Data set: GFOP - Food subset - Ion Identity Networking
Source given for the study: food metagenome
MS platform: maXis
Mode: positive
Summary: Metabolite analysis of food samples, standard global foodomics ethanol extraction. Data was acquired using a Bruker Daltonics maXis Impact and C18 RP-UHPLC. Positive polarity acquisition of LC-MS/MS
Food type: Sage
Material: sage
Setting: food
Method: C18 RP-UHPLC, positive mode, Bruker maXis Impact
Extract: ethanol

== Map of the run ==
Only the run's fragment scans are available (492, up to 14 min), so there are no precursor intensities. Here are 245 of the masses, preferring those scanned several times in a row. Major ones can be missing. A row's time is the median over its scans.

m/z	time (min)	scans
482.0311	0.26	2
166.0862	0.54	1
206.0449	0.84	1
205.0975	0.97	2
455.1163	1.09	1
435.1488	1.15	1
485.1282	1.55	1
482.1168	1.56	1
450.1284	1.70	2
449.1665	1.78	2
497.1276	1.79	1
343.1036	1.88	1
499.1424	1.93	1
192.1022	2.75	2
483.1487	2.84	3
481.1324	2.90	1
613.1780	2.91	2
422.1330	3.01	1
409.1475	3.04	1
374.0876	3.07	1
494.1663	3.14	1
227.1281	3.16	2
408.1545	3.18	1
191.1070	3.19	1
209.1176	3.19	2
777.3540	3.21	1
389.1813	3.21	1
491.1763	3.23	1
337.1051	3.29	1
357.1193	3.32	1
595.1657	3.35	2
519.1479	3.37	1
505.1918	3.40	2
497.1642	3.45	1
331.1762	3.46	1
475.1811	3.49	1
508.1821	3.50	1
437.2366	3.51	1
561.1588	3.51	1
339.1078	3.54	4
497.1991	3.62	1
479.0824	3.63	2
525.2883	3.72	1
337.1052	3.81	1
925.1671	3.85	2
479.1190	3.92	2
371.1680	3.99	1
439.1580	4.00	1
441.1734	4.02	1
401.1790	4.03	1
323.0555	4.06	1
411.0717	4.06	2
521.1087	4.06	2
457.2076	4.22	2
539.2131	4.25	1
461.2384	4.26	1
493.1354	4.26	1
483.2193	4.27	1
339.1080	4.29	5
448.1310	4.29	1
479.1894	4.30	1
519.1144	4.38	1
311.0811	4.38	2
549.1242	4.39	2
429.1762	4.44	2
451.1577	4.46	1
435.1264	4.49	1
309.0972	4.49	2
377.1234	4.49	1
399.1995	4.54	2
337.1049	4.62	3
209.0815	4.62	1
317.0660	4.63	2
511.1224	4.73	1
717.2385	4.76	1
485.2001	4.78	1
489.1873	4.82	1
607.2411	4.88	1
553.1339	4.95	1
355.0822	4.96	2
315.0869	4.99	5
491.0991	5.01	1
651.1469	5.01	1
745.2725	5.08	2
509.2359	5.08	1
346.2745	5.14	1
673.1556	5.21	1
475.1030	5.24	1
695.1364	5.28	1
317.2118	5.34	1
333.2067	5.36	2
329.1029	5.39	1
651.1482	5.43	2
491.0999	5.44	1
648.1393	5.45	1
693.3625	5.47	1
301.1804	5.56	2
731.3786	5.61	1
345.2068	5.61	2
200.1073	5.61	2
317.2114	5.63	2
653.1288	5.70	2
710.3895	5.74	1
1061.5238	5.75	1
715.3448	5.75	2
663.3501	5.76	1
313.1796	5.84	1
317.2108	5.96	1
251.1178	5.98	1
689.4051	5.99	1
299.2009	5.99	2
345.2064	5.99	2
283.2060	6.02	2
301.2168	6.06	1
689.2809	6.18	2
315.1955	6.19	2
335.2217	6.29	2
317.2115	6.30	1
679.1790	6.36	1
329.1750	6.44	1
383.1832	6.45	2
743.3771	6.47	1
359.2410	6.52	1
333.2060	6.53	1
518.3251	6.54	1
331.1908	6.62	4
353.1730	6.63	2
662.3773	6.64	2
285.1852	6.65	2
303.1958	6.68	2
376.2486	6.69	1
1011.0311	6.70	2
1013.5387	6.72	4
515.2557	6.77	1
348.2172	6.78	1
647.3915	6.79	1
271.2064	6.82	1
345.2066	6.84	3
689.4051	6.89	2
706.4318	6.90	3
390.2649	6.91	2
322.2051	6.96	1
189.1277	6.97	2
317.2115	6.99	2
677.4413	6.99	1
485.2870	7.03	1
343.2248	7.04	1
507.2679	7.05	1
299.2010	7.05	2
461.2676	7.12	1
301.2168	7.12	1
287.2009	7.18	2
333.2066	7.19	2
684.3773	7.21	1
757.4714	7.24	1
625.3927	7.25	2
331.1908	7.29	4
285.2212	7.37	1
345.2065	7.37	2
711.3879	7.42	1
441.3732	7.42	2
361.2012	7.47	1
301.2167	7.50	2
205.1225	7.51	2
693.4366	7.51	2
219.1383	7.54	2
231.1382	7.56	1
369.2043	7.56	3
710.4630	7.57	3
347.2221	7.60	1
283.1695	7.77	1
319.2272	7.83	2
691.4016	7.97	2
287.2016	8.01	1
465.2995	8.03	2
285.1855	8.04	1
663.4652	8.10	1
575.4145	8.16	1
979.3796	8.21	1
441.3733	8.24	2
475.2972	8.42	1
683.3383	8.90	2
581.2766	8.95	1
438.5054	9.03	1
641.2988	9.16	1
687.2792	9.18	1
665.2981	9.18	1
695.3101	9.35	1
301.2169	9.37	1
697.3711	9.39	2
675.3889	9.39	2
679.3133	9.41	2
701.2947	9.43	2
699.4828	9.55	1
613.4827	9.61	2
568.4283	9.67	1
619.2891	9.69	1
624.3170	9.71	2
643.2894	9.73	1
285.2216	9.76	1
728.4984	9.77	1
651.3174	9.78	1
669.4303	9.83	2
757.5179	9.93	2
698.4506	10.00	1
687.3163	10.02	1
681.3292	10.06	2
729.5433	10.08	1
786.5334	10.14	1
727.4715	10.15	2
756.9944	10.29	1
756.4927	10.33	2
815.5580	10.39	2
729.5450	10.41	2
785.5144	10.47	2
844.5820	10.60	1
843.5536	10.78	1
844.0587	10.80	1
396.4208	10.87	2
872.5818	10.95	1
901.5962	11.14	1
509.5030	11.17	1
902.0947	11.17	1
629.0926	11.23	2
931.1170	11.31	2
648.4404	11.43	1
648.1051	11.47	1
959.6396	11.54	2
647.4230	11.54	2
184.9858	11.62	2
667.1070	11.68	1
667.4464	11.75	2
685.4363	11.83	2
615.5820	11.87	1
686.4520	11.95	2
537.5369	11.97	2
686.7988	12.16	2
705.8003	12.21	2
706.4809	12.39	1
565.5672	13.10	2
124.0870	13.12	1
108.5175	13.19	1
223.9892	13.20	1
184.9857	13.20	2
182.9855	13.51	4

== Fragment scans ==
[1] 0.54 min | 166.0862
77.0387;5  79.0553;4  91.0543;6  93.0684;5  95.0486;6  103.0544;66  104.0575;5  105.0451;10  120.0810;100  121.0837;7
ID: [M+H]+, C9H11NO2, NC(Cc1ccccc1)C(=O)O, Phenylalanine [level 2] A positional isomer or stereoisomer could give the same spectrum.
Peak formulas, by exact mass: 120.0810 = C8H10N+ phenylalanine immonium | 103.0544 = C8H7+ | 95.0486 = C6H7O+ | 91.0543 = C7H7+ benzyl/tropylium

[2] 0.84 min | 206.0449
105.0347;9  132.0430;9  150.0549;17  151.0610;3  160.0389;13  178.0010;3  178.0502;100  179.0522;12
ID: [M+H]+ of C10H7NO4; best candidate, uncertain: xanthurenic acid, O=C(O)c1cc(O)c2cccc(O)c2n1. Confidence 0.66.
Peak formulas, by exact mass: 178.0502 = C9H8NO3+ | 160.0389 = C9H6NO2+ | 150.0549 = C8H8NO2+
Candidates for C10H7NO4 [M+H]+, with the chance of each: xanthurenic acid, O=C(O)c1cc(O)c2cccc(O)c2n1 0.66 | 6-hydroxykynurenic acid, O=C(O)c1cc(=O)c2cc(O)ccc2[nH]1 0.04 | other 0.30

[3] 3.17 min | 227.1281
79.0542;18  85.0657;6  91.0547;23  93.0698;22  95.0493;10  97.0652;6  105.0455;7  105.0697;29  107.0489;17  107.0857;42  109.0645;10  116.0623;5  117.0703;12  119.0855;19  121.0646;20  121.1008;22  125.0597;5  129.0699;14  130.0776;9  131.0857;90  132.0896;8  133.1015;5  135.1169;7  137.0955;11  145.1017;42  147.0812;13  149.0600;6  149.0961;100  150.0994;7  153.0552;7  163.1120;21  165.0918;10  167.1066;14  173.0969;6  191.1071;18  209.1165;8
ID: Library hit: 12-hydroxyjasmonic acid; C12H18O4; [M+H]+; O=C(O)CC1CCC(=O)C1CC=CCCO. Regioisomers cannot be ruled out by MS2.
Peak formulas, by exact mass: 209.1165 = C12H17O3+ | 191.1071 = C12H15O2+ | 173.0969 = C12H13O+ | 167.1066 = C10H15O2+ (piece *C1CCC(=O)C1CC=CCCO) | 165.0918 = C10H13O2+ | 163.1120 = C11H15O+ | 153.0552 = C8H9O3+ | 149.0961 = C10H13O+ | 149.0600 = C9H9O2+ | 147.0812 = C10H11O+ | 145.1017 = C11H13+ | 137.0955 = C9H13O+ | 135.1169 = C10H15+ | 131.0857 = C10H11+ | 129.0699 = C10H9+ | 125.0597 = C7H9O2+ | 121.1008 = C9H13+ | 121.0646 = C8H9O+ | 119.0855 = C9H11+ | 117.0703 = C9H9+ | 109.0645 = C7H9O+ | 107.0857 = C8H11+ | 107.0489 = C7H7O+ | 105.0697 = C8H9+ | 97.0652 = C6H9O+ | 95.0493 = C6H7O+ | 93.0698 = C7H9+ | 91.0547 = C7H7+ | 85.0657 = C5H9O+ (piece *CC=CCCO) | 79.0542 = C6H7+

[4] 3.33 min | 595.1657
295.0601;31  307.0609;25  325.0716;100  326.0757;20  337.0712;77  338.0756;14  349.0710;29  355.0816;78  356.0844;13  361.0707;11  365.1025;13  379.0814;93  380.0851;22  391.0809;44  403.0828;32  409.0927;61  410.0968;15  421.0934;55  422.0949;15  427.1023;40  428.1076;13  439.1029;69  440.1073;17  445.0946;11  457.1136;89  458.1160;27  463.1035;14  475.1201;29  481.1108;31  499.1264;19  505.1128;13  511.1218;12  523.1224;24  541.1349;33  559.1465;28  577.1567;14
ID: Vicenin 2, C27H30O15, [M+H]+, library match (level 2). SMILES O=c1cc(-c2ccc(O)cc2)oc2c(C3OC(CO)C(O)C(O)C3O)c(O)c(C3OC(CO)C(O)C(O)C3O)c(O)c12 The spectrum does not separate it from 5,7-dihydroxy-3-(4-hydroxyphenyl)-6,8-bis[3,4,5-trihydroxy-6-(hydroxymethyl)oxan-2-yl]chromen-4-one (O=c1c(-c2ccc(O)cc2)coc2c(C3OC(CO)C(O)C(O)C3O)c(O)c(C3OC(CO)C(O)C(O)C3O)c(O)c12).
Peak formulas, by exact mass: 577.1567 = C27H29O14+ | 559.1465 = C27H27O13+ | 541.1349 = C27H25O12+ | 523.1224 = C27H23O11+ | 511.1218 = C26H23O11+ | 463.1035 = C25H19O9+ | 457.1136 = C23H21O10+ | 427.1023 = C22H19O9+ | 365.1025 = C21H17O6+ | 355.0816 = C19H15O7+ | 337.0712 = C19H13O6+ | 325.0716 = C18H13O6+ | 307.0609 = C18H11O5+ | 295.0601 = C17H11O5+

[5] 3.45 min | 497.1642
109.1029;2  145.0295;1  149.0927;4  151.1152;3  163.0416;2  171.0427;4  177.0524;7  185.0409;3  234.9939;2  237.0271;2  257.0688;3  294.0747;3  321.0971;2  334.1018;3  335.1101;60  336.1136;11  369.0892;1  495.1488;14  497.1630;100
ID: [M+Na]+ of C21H30O12; a weak lead is 4-Allyl-o-phenylenebis(beta-D-glucopyranoside), C=CCc1ccc(OC2OC(CO)C(O)C(O)C2O)c(OC2OC(CO)C(O)C(O)C2O)c1 or something close to it. Confidence 0.58.
Peak formulas, by exact mass: 497.1630 = C21H30NaO12+ (precursor) | 335.1101 = C15H20NaO7+ | 177.0524 = C8H10NaO3+

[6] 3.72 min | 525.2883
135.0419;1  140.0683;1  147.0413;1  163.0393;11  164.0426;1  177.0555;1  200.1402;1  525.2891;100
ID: [M+Na]+ of C22H46O12, probably undecaethylene glycol, OCCOCCOCCOCCOCCOCCOCCOCCOCCOCCOCCO. Another ion of the same compound would help confirm this. Confidence 0.71.
Peak formulas, by exact mass: 525.2891 = C22H46NaO12+ (precursor) | 177.0555 = C10H9O3+ | 163.0393 = C9H7O3+

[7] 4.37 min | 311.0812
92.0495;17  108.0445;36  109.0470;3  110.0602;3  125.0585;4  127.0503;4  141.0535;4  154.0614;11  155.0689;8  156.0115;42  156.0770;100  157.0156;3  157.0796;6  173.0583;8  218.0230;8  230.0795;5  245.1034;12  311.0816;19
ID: [M+H]+ of C12H14N4O4S, probably Sulfadimethoxine, COc1cc(NS(=O)(=O)c2ccc(N)cc2)nc(OC)n1. Confidence 0.79.
Peak formulas, by exact mass: 311.0816 = C12H15N4O4S+ (precursor) | 245.1034 = C12H13N4O2+ | 218.0230 = C6H8N3O4S+ (piece *S(=O)(=O)Nc1cc(OC)nc(OC)n1) | 156.0770 = C6H10N3O2+ (piece *Nc1cc(OC)nc(OC)n1) | 156.0115 = C6H6NO2S+ (piece *S(=O)(=O)c1ccc(N)cc1) | 154.0614 = C6H8N3O2+ (piece *Nc1cc(OC)nc(OC)n1) | 108.0445 = C6H6NO+ | 92.0495 = C6H6N+ (piece *c1ccc(N)cc1)
Candidates for C12H14N4O4S [M+H]+, with the chance of each: Sulfadimethoxine, COc1cc(NS(=O)(=O)c2ccc(N)cc2)nc(OC)n1 0.79 | sulphamoprine, COc1cc(OC)nc(NS(=O)(=O)c2ccc(N)cc2)n1 0.09 | Sulfadoxine, COc1ncnc(NS(=O)(=O)c2ccc(N)cc2)c1OC 0.05 | other 0.07

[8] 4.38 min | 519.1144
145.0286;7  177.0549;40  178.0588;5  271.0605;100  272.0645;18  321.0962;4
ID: Likely Malonylgenistin, O=C(O)CC(=O)OCC1OC(Oc2cc(O)c3c(=O)c(-c4ccc(O)cc4)coc3c2)C(O)C(O)C1O or a close isomer (C24H22O13, [M+H]+). Confidence 0.74.
Peak formulas, by exact mass: 321.0962 = C16H17O7+ | 271.0605 = C15H11O5+ | 177.0549 = C10H9O3+ | 145.0286 = C9H5O2+
Candidates, with the chance of each: Malonylgenistin, O=C(O)CC(=O)OCC1OC(Oc2cc(O)c3c(=O)c(-c4ccc(O)cc4)coc3c2)C(O)C(O)C1O as [M+H]+ 0.06 | Pelargonidin 3-O-(6-O-malonyl-glucoside), O=C(O)CC(=O)OCC1OC(Oc2cc3c(O)cc(O)cc3[o+]c2-c2ccc(O)cc2)C(O)C(O)C1O as [M]+ 0.04 | other 0.90

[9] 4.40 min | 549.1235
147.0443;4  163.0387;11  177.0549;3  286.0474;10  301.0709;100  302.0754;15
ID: Likely Chrysoeriol 7-O-(6''-malonyl-glucoside), COc1cc(-c2cc(=O)c3c(O)cc(OC4OC(COC(=O)CC(=O)O)C(O)C(O)C4O)cc3o2)ccc1O or a close isomer (C25H24O14, [M+H]+). Confidence 0.79.
Peak formulas, by exact mass: 301.0709 = C16H13O6+ | 286.0474 = C15H10O6+• | 163.0387 = C9H7O3+ | 147.0443 = C9H7O2+
Candidates for C25H24O14 [M+H]+, with the chance of each: Chrysoeriol 7-O-(6''-malonyl-glucoside), COc1cc(-c2cc(=O)c3c(O)cc(OC4OC(COC(=O)CC(=O)O)C(O)C(O)C4O)cc3o2)ccc1O 0.07 | COc1c(OC2OC(COC(=O)CC(=O)O)C(O)C(O)C2O)cc2oc(-c3ccc(O)cc3)cc(=O)c2c1O 0.06 | COc1c(OC2OC(COC(=O)CC(=O)O)C(O)C(O)C2O)cc2occ(-c3ccc(O)cc3)c(=O)c2c1O 0.03 | other 0.84

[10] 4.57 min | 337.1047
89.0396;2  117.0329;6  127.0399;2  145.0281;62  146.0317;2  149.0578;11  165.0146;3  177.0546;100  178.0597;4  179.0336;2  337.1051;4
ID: Likely p-Hydroxyphenethyl trans-ferulate, COc1cc(C=CC(=O)OCCc2ccc(O)cc2)ccc1O or a close isomer (C18H18O5, [M+Na]+). Confidence 0.80.
Peak formulas, by exact mass: 337.1051 = C18H18NaO5+ (precursor) | 177.0546 = C10H9O3+ | 149.0578 = C7H10NaO2+ | 145.0281 = C9H5O2+ | 117.0329 = C8H5O+

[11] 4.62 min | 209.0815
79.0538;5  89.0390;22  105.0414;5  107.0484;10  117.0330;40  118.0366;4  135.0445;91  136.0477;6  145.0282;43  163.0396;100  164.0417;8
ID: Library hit: Ethyl caffeate; C11H12O4; [M+H]+; CCOC(=O)C=Cc1ccc(O)c(O)c1.
Peak formulas, by exact mass: 163.0396 = C9H7O3+ caffeoyl acylium | 145.0282 = C9H5O2+ | 135.0445 = C8H7O2+ (piece *C=Cc1ccc(O)c(O)c1) | 117.0330 = C8H5O+ | 107.0484 = C7H7O+ | 89.0390 = C7H5+

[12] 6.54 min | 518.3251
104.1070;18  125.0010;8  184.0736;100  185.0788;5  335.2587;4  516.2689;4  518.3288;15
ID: LPC 18:3, C26H48NO7P, [M+H]+; lysophosphatidylcholine by its class-specific fragments.
Peak formulas, by exact mass: 518.3288 = C26H49NO7P+ (precursor) | 184.0736 = C5H15NO4P+ | 104.1070 = C5H14NO+

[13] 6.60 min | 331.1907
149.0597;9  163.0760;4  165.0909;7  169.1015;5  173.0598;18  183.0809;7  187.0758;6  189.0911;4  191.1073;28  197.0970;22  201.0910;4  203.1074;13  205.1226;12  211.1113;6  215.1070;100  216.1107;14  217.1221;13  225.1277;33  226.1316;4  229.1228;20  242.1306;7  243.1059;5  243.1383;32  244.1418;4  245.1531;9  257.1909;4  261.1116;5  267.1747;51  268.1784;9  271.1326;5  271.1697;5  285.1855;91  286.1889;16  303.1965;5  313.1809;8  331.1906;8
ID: [M+H]+ of carnosol (C20H26O4); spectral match. CC(C)c1cc2c(c(O)c1O)C13CCCC(C)(C)C1CC2OC3=O No standard was run, so an isomer is possible.
Peak formulas, by exact mass: 331.1906 = C20H27O4+ (precursor) | 313.1809 = C20H25O3+ | 303.1965 = C19H27O3+ | 285.1855 = C19H25O2+ | 271.1697 = C18H23O2+ | 271.1326 = C17H19O3+ | 267.1747 = C19H23O+ | 261.1116 = C15H17O4+ | 257.1909 = C18H25O+ | 245.1531 = C16H21O2+ | 243.1383 = C16H19O2+ | 229.1228 = C15H17O2+ | 225.1277 = C16H17O+ | 217.1221 = C14H17O2+ | 215.1070 = C14H15O2+ | 211.1113 = C15H15O+ | 205.1226 = C13H17O2+ | 203.1074 = C13H15O2+ | 201.0910 = C13H13O2+ | 197.0970 = C14H13O+ | 191.1073 = C12H15O2+ | 189.0911 = C12H13O2+ | 187.0758 = C12H11O2+ | 183.0809 = C13H11O+ | 173.0598 = C11H9O2+ | 169.1015 = C13H13+ | 165.0909 = C10H13O2+ | 149.0597 = C9H9O2+

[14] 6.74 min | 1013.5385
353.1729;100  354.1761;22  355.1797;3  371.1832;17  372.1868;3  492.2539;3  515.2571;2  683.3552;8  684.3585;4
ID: Tentatively the lipid LPG 18:3 (C24H43O9P, [2M+H]+). Another ion of the same compound would help confirm this. Confidence 0.61.
Peak formulas, by exact mass: 371.1832 = C15H32O8P+ | 353.1729 = C15H30O7P+

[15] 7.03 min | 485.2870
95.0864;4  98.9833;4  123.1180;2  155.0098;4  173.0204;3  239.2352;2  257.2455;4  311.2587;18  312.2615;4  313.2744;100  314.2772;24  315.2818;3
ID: [M+H]+ of LPG 16:0, C22H45O9P; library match, given at the level the spectrum supports. Branching and the place of the chain on the backbone are not determined.
Peak formulas, by exact mass: 313.2744 = C19H37O3+ | 173.0204 = C3H10O6P+ | 155.0098 = C3H8O5P+

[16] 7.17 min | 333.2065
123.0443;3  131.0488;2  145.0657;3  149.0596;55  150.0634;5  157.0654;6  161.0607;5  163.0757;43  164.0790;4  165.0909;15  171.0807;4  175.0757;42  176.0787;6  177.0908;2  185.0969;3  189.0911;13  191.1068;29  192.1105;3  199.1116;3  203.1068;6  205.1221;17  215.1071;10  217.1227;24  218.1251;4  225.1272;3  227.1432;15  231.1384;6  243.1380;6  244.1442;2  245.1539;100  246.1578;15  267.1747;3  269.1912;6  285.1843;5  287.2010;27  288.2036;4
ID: [M+H]+ of C20H28O4; best candidate, uncertain: Carnosic acid, CC(C)c1cc2c(c(O)c1O)C1(C(=O)O)CCCC(C)(C)C1CC2. Confidence 0.52.
Peak formulas, by exact mass: 287.2010 = C19H27O2+ | 285.1843 = C19H25O2+ | 269.1912 = C19H25O+ | 245.1539 = C16H21O2+ | 243.1380 = C16H19O2+ | 231.1384 = C15H19O2+ | 227.1432 = C16H19O+ | 217.1227 = C14H17O2+ | 215.1071 = C14H15O2+ | 205.1221 = C13H17O2+ | 203.1068 = C13H15O2+ | 191.1068 = C12H15O2+ | 189.0911 = C12H13O2+ | 175.0757 = C11H11O2+ | 171.0807 = C12H11O+ | 165.0909 = C10H13O2+ | 163.0757 = C10H11O2+ | 161.0607 = C10H9O2+ | 157.0654 = C11H9O+ | 149.0596 = C9H9O2+
Candidates for C20H28O4 [M+H]+, with the chance of each: Carnosic acid, CC(C)c1cc2c(c(O)c1O)C1(C(=O)O)CCCC(C)(C)C1CC2 0.52 | CC(C)c1cc(O)c2c(c1O)CCC1C(C)(C)CCCC21C(=O)O 0.09 | CC(C)c1cc2c(c(O)c1O)C1(OC=O)CCCC(C)(C)C1CC2 0.09 | other 0.30

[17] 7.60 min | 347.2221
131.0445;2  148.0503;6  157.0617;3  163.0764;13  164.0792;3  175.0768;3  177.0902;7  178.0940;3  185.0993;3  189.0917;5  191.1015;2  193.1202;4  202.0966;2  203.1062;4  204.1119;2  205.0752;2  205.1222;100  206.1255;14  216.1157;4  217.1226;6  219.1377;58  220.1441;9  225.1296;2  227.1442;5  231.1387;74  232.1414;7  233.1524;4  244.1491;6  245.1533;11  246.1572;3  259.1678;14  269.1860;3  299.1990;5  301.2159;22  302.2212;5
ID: Likely COc1c(C(C)C)cc2c(c1O)C1(C(=O)O)CCCC(C)(C)C1CC2 or a close isomer (C21H30O4, [M+H]+). Confidence 0.70. Likely class: Prenol lipids.
Peak formulas, by exact mass: 301.2159 = C20H29O2+ | 245.1533 = C16H21O2+ | 231.1387 = C15H19O2+ | 219.1377 = C14H19O2+ | 217.1226 = C14H17O2+ | 205.1222 = C13H17O2+ | 189.0917 = C12H13O2+ | 177.0902 = C11H13O2+ | 163.0764 = C10H11O2+
Candidates for C21H30O4 [M+H]+, with the chance of each: COc1c(C(C)C)cc2c(c1O)C1(C(=O)O)CCCC(C)(C)C1CC2 0.21 | COc1c(O)c(C(C)C)cc2c1C1(C(=O)O)CCCC(C)(C)C1CC2 0.15 | COC(=O)C12CCCC(C)(C)C1CCc1cc(C(C)C)c(O)c(O)c12 0.13 | 12-Hydroxy-11-methoxy-8,11,13-abietatrien-20-oic acid, CCCc1cc2c(c(OC)c1O)C1(C(=O)O)CCCC(C)(C)C1CC2 0.09 | CC(C)c1cc2c(c(O)c1O)C1(C(=O)O)CCCC(C)(C)C1(C)CC2 0.04 | other 0.38

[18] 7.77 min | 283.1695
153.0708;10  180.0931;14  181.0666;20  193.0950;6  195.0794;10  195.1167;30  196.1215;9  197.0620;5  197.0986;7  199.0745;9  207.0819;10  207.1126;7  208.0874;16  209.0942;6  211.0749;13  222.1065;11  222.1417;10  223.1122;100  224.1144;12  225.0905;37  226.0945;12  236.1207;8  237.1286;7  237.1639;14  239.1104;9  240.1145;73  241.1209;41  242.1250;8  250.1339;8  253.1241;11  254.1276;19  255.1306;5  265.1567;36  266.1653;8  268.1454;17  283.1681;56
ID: [M+H]+ of C19H22O2; best candidate, uncertain: Miltirone, CC(C)C1=Cc2ccc3c(c2C(=O)C1=O)CCCC3(C)C. Confidence 0.61.
Peak formulas, by exact mass: 283.1681 = C19H23O2+ (precursor) | 268.1454 = C18H20O2+• | 240.1145 = C16H16O2+• | 237.1639 = C18H21+ | 225.0905 = C15H13O2+ | 223.1122 = C16H15O+ | 211.0749 = C14H11O2+ | 208.0874 = C15H12O+• | 199.0745 = C13H11O2+ | 195.1167 = C15H15+ | 180.0931 = C14H12+• | 153.0708 = C12H9+
Candidates for C19H22O2 [M+H]+, with the chance of each: Miltirone, CC(C)C1=Cc2ccc3c(c2C(=O)C1=O)CCCC3(C)C 0.61 | other 0.39

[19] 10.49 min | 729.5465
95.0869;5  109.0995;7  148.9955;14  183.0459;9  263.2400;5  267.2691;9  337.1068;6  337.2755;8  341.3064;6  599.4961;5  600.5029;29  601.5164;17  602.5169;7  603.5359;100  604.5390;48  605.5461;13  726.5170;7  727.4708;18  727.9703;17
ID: [M+H]+ of C41H77O8P; a weak lead is CCCCCC=CCC=CCCCCCCCC(=O)OC(COC(=O)CCCCCCCCCCCCCCCCC)COP(=O)(O)OCC or something close to it. Confidence 0.63.
Peak formulas, by exact mass: 603.5359 = C39H71O4+ | 341.3064 = C21H41O3+ | 267.2691 = C18H35O+

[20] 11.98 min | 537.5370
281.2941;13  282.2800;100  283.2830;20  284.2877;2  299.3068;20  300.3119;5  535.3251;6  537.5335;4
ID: [M+H]+ of C34H68N2O2; a weak lead is N-[2-(hexadecanoylamino)ethyl]hexadecanamide, CCCCCCCCCCCCCCCC(=O)NCCNC(=O)CCCCCCCCCCCCCCC or something close to it. Confidence 0.68.
Peak formulas, by exact mass: 537.5335 = C34H69N2O2+ (precursor) | 299.3068 = C18H39N2O+ | 282.2800 = C18H36NO+ | 281.2941 = C18H37N2+

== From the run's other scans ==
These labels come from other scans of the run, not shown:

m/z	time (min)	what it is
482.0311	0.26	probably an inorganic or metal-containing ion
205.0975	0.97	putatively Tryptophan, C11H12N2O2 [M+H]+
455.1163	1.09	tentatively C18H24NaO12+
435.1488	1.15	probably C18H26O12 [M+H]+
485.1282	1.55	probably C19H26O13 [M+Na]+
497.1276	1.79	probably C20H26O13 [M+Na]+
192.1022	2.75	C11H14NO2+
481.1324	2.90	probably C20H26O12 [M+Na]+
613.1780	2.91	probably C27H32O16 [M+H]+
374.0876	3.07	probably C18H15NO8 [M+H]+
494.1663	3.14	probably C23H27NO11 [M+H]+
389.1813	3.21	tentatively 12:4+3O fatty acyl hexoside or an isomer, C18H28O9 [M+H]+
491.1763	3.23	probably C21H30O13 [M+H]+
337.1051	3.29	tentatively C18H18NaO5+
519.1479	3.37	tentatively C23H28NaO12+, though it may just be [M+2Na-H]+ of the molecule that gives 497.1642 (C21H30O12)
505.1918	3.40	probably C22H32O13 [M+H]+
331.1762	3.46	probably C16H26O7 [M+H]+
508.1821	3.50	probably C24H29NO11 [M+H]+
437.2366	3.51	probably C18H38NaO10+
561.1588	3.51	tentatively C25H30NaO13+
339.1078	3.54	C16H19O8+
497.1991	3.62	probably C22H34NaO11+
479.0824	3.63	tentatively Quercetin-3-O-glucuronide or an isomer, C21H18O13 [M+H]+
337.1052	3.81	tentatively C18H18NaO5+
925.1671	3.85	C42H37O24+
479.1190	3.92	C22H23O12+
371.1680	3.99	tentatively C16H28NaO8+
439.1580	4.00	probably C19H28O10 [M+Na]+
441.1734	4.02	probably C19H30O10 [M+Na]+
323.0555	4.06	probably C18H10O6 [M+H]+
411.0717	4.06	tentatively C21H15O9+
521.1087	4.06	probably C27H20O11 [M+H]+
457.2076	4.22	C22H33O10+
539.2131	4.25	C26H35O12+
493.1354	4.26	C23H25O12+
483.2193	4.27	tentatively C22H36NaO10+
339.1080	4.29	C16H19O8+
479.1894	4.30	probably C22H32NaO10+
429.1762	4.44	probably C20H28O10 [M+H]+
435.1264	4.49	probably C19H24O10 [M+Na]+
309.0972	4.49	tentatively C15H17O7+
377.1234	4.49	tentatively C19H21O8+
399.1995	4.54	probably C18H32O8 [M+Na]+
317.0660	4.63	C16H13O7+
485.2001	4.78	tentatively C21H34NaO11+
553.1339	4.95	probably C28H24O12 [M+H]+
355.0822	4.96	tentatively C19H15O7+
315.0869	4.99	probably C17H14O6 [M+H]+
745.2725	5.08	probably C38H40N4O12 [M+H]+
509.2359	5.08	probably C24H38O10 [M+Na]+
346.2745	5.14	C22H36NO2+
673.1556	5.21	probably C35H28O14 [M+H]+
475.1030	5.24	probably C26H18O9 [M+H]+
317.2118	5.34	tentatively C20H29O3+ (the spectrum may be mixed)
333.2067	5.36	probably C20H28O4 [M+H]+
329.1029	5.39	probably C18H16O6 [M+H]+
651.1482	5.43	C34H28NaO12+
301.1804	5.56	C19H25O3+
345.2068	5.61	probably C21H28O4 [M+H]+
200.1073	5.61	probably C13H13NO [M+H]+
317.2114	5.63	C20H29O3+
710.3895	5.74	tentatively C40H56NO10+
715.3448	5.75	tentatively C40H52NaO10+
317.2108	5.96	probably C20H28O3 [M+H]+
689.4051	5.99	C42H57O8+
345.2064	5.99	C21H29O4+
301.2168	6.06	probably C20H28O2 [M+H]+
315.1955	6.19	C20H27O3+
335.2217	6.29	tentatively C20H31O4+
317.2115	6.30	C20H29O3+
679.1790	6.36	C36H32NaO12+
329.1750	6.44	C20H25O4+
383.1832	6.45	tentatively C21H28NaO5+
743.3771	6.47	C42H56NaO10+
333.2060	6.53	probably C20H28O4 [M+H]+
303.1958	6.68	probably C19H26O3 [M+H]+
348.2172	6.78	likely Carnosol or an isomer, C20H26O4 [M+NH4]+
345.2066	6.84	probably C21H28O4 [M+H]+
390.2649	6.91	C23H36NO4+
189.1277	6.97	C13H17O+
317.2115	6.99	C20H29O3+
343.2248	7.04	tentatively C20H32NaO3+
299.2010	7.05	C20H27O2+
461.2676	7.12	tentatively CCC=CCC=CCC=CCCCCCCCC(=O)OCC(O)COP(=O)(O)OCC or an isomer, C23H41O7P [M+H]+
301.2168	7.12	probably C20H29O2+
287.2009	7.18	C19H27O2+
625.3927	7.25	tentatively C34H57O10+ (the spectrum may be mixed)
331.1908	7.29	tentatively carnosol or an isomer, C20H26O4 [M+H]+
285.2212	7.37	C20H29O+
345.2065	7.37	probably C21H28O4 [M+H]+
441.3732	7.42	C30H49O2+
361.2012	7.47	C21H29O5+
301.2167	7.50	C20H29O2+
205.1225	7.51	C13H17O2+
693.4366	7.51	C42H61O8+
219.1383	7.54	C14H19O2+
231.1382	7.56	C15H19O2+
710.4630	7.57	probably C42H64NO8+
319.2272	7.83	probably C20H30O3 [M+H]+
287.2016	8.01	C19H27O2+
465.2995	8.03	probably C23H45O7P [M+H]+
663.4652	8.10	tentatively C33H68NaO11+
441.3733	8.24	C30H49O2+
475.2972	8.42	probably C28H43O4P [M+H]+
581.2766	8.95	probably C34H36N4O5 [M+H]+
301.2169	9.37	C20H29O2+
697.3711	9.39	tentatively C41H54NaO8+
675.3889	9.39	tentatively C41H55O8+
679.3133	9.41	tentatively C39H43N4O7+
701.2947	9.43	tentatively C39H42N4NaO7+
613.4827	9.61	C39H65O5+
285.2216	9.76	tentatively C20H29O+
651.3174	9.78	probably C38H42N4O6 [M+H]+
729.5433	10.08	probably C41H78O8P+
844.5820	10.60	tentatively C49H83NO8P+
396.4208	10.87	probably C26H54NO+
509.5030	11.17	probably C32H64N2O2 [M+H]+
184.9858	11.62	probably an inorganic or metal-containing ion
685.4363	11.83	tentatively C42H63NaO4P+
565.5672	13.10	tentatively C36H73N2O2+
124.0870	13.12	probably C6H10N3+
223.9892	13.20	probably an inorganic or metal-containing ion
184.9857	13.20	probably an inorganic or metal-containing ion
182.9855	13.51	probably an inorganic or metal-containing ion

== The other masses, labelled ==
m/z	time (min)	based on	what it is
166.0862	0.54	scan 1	putatively Phenylalanine, C9H11NO2 [M+H]+
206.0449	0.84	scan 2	tentatively xanthurenic acid, C10H7NO4 [M+H]+
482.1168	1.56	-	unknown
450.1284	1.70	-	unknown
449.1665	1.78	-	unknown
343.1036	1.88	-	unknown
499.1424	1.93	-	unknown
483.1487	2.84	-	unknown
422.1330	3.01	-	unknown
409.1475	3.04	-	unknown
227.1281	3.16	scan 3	putatively 12-hydroxyjasmonic acid, C12H18O4 [M+H]+
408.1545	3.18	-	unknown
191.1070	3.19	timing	probably [M+H-2H2O]+ of the molecule that gives 227.1281 (putatively 12-hydroxyjasmonic acid)
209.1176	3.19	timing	probably [M+H-H2O]+ of the molecule that gives 227.1281 (putatively 12-hydroxyjasmonic acid)
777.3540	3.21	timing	probably [2M+H]+ of the molecule that gives 389.1813 (tentatively 12:4+3O fatty acyl hexoside or an isomer)
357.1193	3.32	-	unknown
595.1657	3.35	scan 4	putatively Vicenin 2 or an isomer, C27H30O15 [M+H]+
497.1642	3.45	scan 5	tentatively 4-Allyl-o-phenylenebis(beta-D-glucopyranoside) or an isomer, C21H30O12 [M+Na]+
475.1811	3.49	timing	probably [M+H]+ of the molecule that gives 497.1642 (C21H30O12)
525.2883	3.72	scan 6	likely undecaethylene glycol, C22H46O12 [M+Na]+, usually a lab contaminant
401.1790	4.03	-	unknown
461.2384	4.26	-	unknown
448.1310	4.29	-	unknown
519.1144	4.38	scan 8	likely Malonylgenistin or an isomer, C24H22O13 [M+H]+
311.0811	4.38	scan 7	likely Sulfadimethoxine, C12H14N4O4S [M+H]+, often an added standard
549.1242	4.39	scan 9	likely Chrysoeriol 7-O-(6''-malonyl-glucoside) or an isomer, C25H24O14 [M+H]+
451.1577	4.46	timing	probably [M+Na]+ of the molecule that gives 429.1762 (C20H28O10)
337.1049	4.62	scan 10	likely p-Hydroxyphenethyl trans-ferulate or an isomer, C18H18O5 [M+Na]+
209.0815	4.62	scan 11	putatively Ethyl caffeate, C11H12O4 [M+H]+
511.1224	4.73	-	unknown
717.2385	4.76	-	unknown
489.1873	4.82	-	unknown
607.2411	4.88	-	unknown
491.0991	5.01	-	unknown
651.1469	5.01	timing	probably [2M+Na]+ of the molecule that gives 315.0869 (C17H14O6)
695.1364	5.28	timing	probably [M+Na]+ of the molecule that gives 673.1556 (C35H28O14)
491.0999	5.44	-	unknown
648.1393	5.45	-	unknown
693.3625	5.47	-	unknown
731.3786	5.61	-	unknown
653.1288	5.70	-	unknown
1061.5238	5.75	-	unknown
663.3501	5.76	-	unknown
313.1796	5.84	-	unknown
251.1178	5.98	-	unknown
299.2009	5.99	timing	probably [M+H-H2O]+ of the molecule that gives 317.2108 (C20H28O3)
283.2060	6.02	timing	probably [M+H-H2O]+ of the molecule that gives 301.2168 (C20H28O2)
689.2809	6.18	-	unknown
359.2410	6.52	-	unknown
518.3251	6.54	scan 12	LPC 18:3, C26H48NO7P [M+H]+
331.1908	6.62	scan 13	putatively carnosol, C20H26O4 [M+H]+
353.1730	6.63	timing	probably [M+Na]+ of the molecule that gives 331.1908 (putatively carnosol)
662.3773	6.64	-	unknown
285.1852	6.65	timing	probably [M+H-H2O]+ of the molecule that gives 303.1958 (C19H26O3)
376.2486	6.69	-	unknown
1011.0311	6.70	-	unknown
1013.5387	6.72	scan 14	tentatively LPG 18:3, C24H43O9P [2M+H]+
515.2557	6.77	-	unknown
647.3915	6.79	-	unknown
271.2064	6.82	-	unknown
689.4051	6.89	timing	probably [2M+H]+ of the molecule that gives 345.2066 (C21H28O4)
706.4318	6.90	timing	probably [2M+NH4]+ of the molecule that gives 345.2066 (C21H28O4)
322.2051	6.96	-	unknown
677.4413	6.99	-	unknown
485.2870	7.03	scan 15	putatively LPG 16:0, C22H45O9P [M+H]+
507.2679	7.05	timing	probably [M+Na]+ of the molecule that gives 485.2870 (putatively LPG 16:0)
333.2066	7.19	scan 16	tentatively Carnosic acid, C20H28O4 [M+H]+
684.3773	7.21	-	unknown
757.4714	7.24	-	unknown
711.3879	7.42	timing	probably [2M+Na]+ of the molecule that gives 345.2065 (C21H28O4)
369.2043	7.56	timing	probably [M+Na]+ of the molecule that gives 347.2221 (C21H30O4)
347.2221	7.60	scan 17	likely COc1c(C(C)C)cc2c(c1O)C1(C(=O)O)CCCC(C)(C)C1CC2 or an isomer, C21H30O4 [M+H]+
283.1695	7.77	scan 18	tentatively Miltirone, C19H22O2 [M+H]+
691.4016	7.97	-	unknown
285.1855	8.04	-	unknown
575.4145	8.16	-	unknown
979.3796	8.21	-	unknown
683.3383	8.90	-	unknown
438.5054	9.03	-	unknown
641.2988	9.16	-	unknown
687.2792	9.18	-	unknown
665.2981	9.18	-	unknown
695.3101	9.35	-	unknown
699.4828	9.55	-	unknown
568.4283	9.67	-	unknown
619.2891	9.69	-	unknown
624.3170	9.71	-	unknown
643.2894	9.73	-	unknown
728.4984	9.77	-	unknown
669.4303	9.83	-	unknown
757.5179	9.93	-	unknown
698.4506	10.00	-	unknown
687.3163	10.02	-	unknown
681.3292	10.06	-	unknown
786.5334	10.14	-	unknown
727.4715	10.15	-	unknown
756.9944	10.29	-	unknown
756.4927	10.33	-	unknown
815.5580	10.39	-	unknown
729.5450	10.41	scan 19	tentatively CCCCCC=CCC=CCCCCCCCC(=O)OC(COC(=O)CCCCCCCCCCCCCCCCC)COP(=O)(O)OCC or an isomer, C41H77O8P [M+H]+
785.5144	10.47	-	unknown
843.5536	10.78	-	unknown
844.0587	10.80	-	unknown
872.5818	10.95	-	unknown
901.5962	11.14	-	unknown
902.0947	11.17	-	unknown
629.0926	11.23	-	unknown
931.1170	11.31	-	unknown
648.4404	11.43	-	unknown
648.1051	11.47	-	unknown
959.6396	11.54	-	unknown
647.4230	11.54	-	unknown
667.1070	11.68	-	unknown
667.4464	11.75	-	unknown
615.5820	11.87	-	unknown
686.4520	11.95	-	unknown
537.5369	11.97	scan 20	tentatively N-[2-(hexadecanoylamino)ethyl]hexadecanamide or an isomer, C34H68N2O2 [M+H]+, usually a lab contaminant
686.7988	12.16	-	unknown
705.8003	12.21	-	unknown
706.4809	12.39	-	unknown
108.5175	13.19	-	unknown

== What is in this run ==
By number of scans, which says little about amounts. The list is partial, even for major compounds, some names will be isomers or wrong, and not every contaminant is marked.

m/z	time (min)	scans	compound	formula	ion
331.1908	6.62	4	putatively carnosol	C20H26O4	[M+H]+
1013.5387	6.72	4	tentatively LPG 18:3	C24H43O9P	[2M+H]+
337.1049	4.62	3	likely p-Hydroxyphenethyl trans-ferulate or an isomer	C18H18O5	[M+Na]+
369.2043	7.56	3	likely COc1c(C(C)C)cc2c(c1O)C1(C(=O)O)CCCC(C)(C)C1CC2 or an isomer	C21H30O4	probably [M+Na]+
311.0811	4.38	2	likely Sulfadimethoxine, often an added standard	C12H14N4O4S	[M+H]+
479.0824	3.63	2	tentatively Quercetin-3-O-glucuronide or an isomer	C21H18O13	[M+H]+
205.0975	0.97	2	putatively Tryptophan	C11H12N2O2	[M+H]+
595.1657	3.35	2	putatively Vicenin 2 or an isomer	C27H30O15	[M+H]+
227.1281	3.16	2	putatively 12-hydroxyjasmonic acid	C12H18O4	[M+H]+
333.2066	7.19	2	tentatively Carnosic acid	C20H28O4	[M+H]+
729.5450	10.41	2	tentatively CCCCCC=CCC=CCCCCCCCC(=O)OC(COC(=O)CCCCCCCCCCCCCCCCC)COP(=O)(O)OCC or an isomer	C41H77O8P	[M+H]+
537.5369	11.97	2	tentatively N-[2-(hexadecanoylamino)ethyl]hexadecanamide or an isomer, usually a lab contaminant	C34H68N2O2	[M+H]+
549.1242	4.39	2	likely Chrysoeriol 7-O-(6''-malonyl-glucoside) or an isomer	C25H24O14	[M+H]+
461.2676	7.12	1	tentatively CCC=CCC=CCC=CCCCCCCCC(=O)OCC(O)COP(=O)(O)OCC or an isomer	C23H41O7P	[M+H]+
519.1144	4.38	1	likely Malonylgenistin or an isomer	C24H22O13	[M+H]+
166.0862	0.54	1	putatively Phenylalanine	C9H11NO2	[M+H]+
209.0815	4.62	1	putatively Ethyl caffeate	C11H12O4	[M+H]+
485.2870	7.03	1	putatively LPG 16:0	C22H45O9P	[M+H]+
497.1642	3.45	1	tentatively 4-Allyl-o-phenylenebis(beta-D-glucopyranoside) or an isomer	C21H30O12	[M+Na]+
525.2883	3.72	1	likely undecaethylene glycol, usually a lab contaminant	C22H46O12	[M+Na]+
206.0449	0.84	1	tentatively xanthurenic acid	C10H7NO4	[M+H]+
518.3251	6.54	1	LPC 18:3	C26H48NO7P	[M+H]+
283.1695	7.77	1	tentatively Miltirone	C19H22O2	[M+H]+
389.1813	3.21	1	tentatively 12:4+3O fatty acyl hexoside or an isomer	C18H28O9	[M+H]+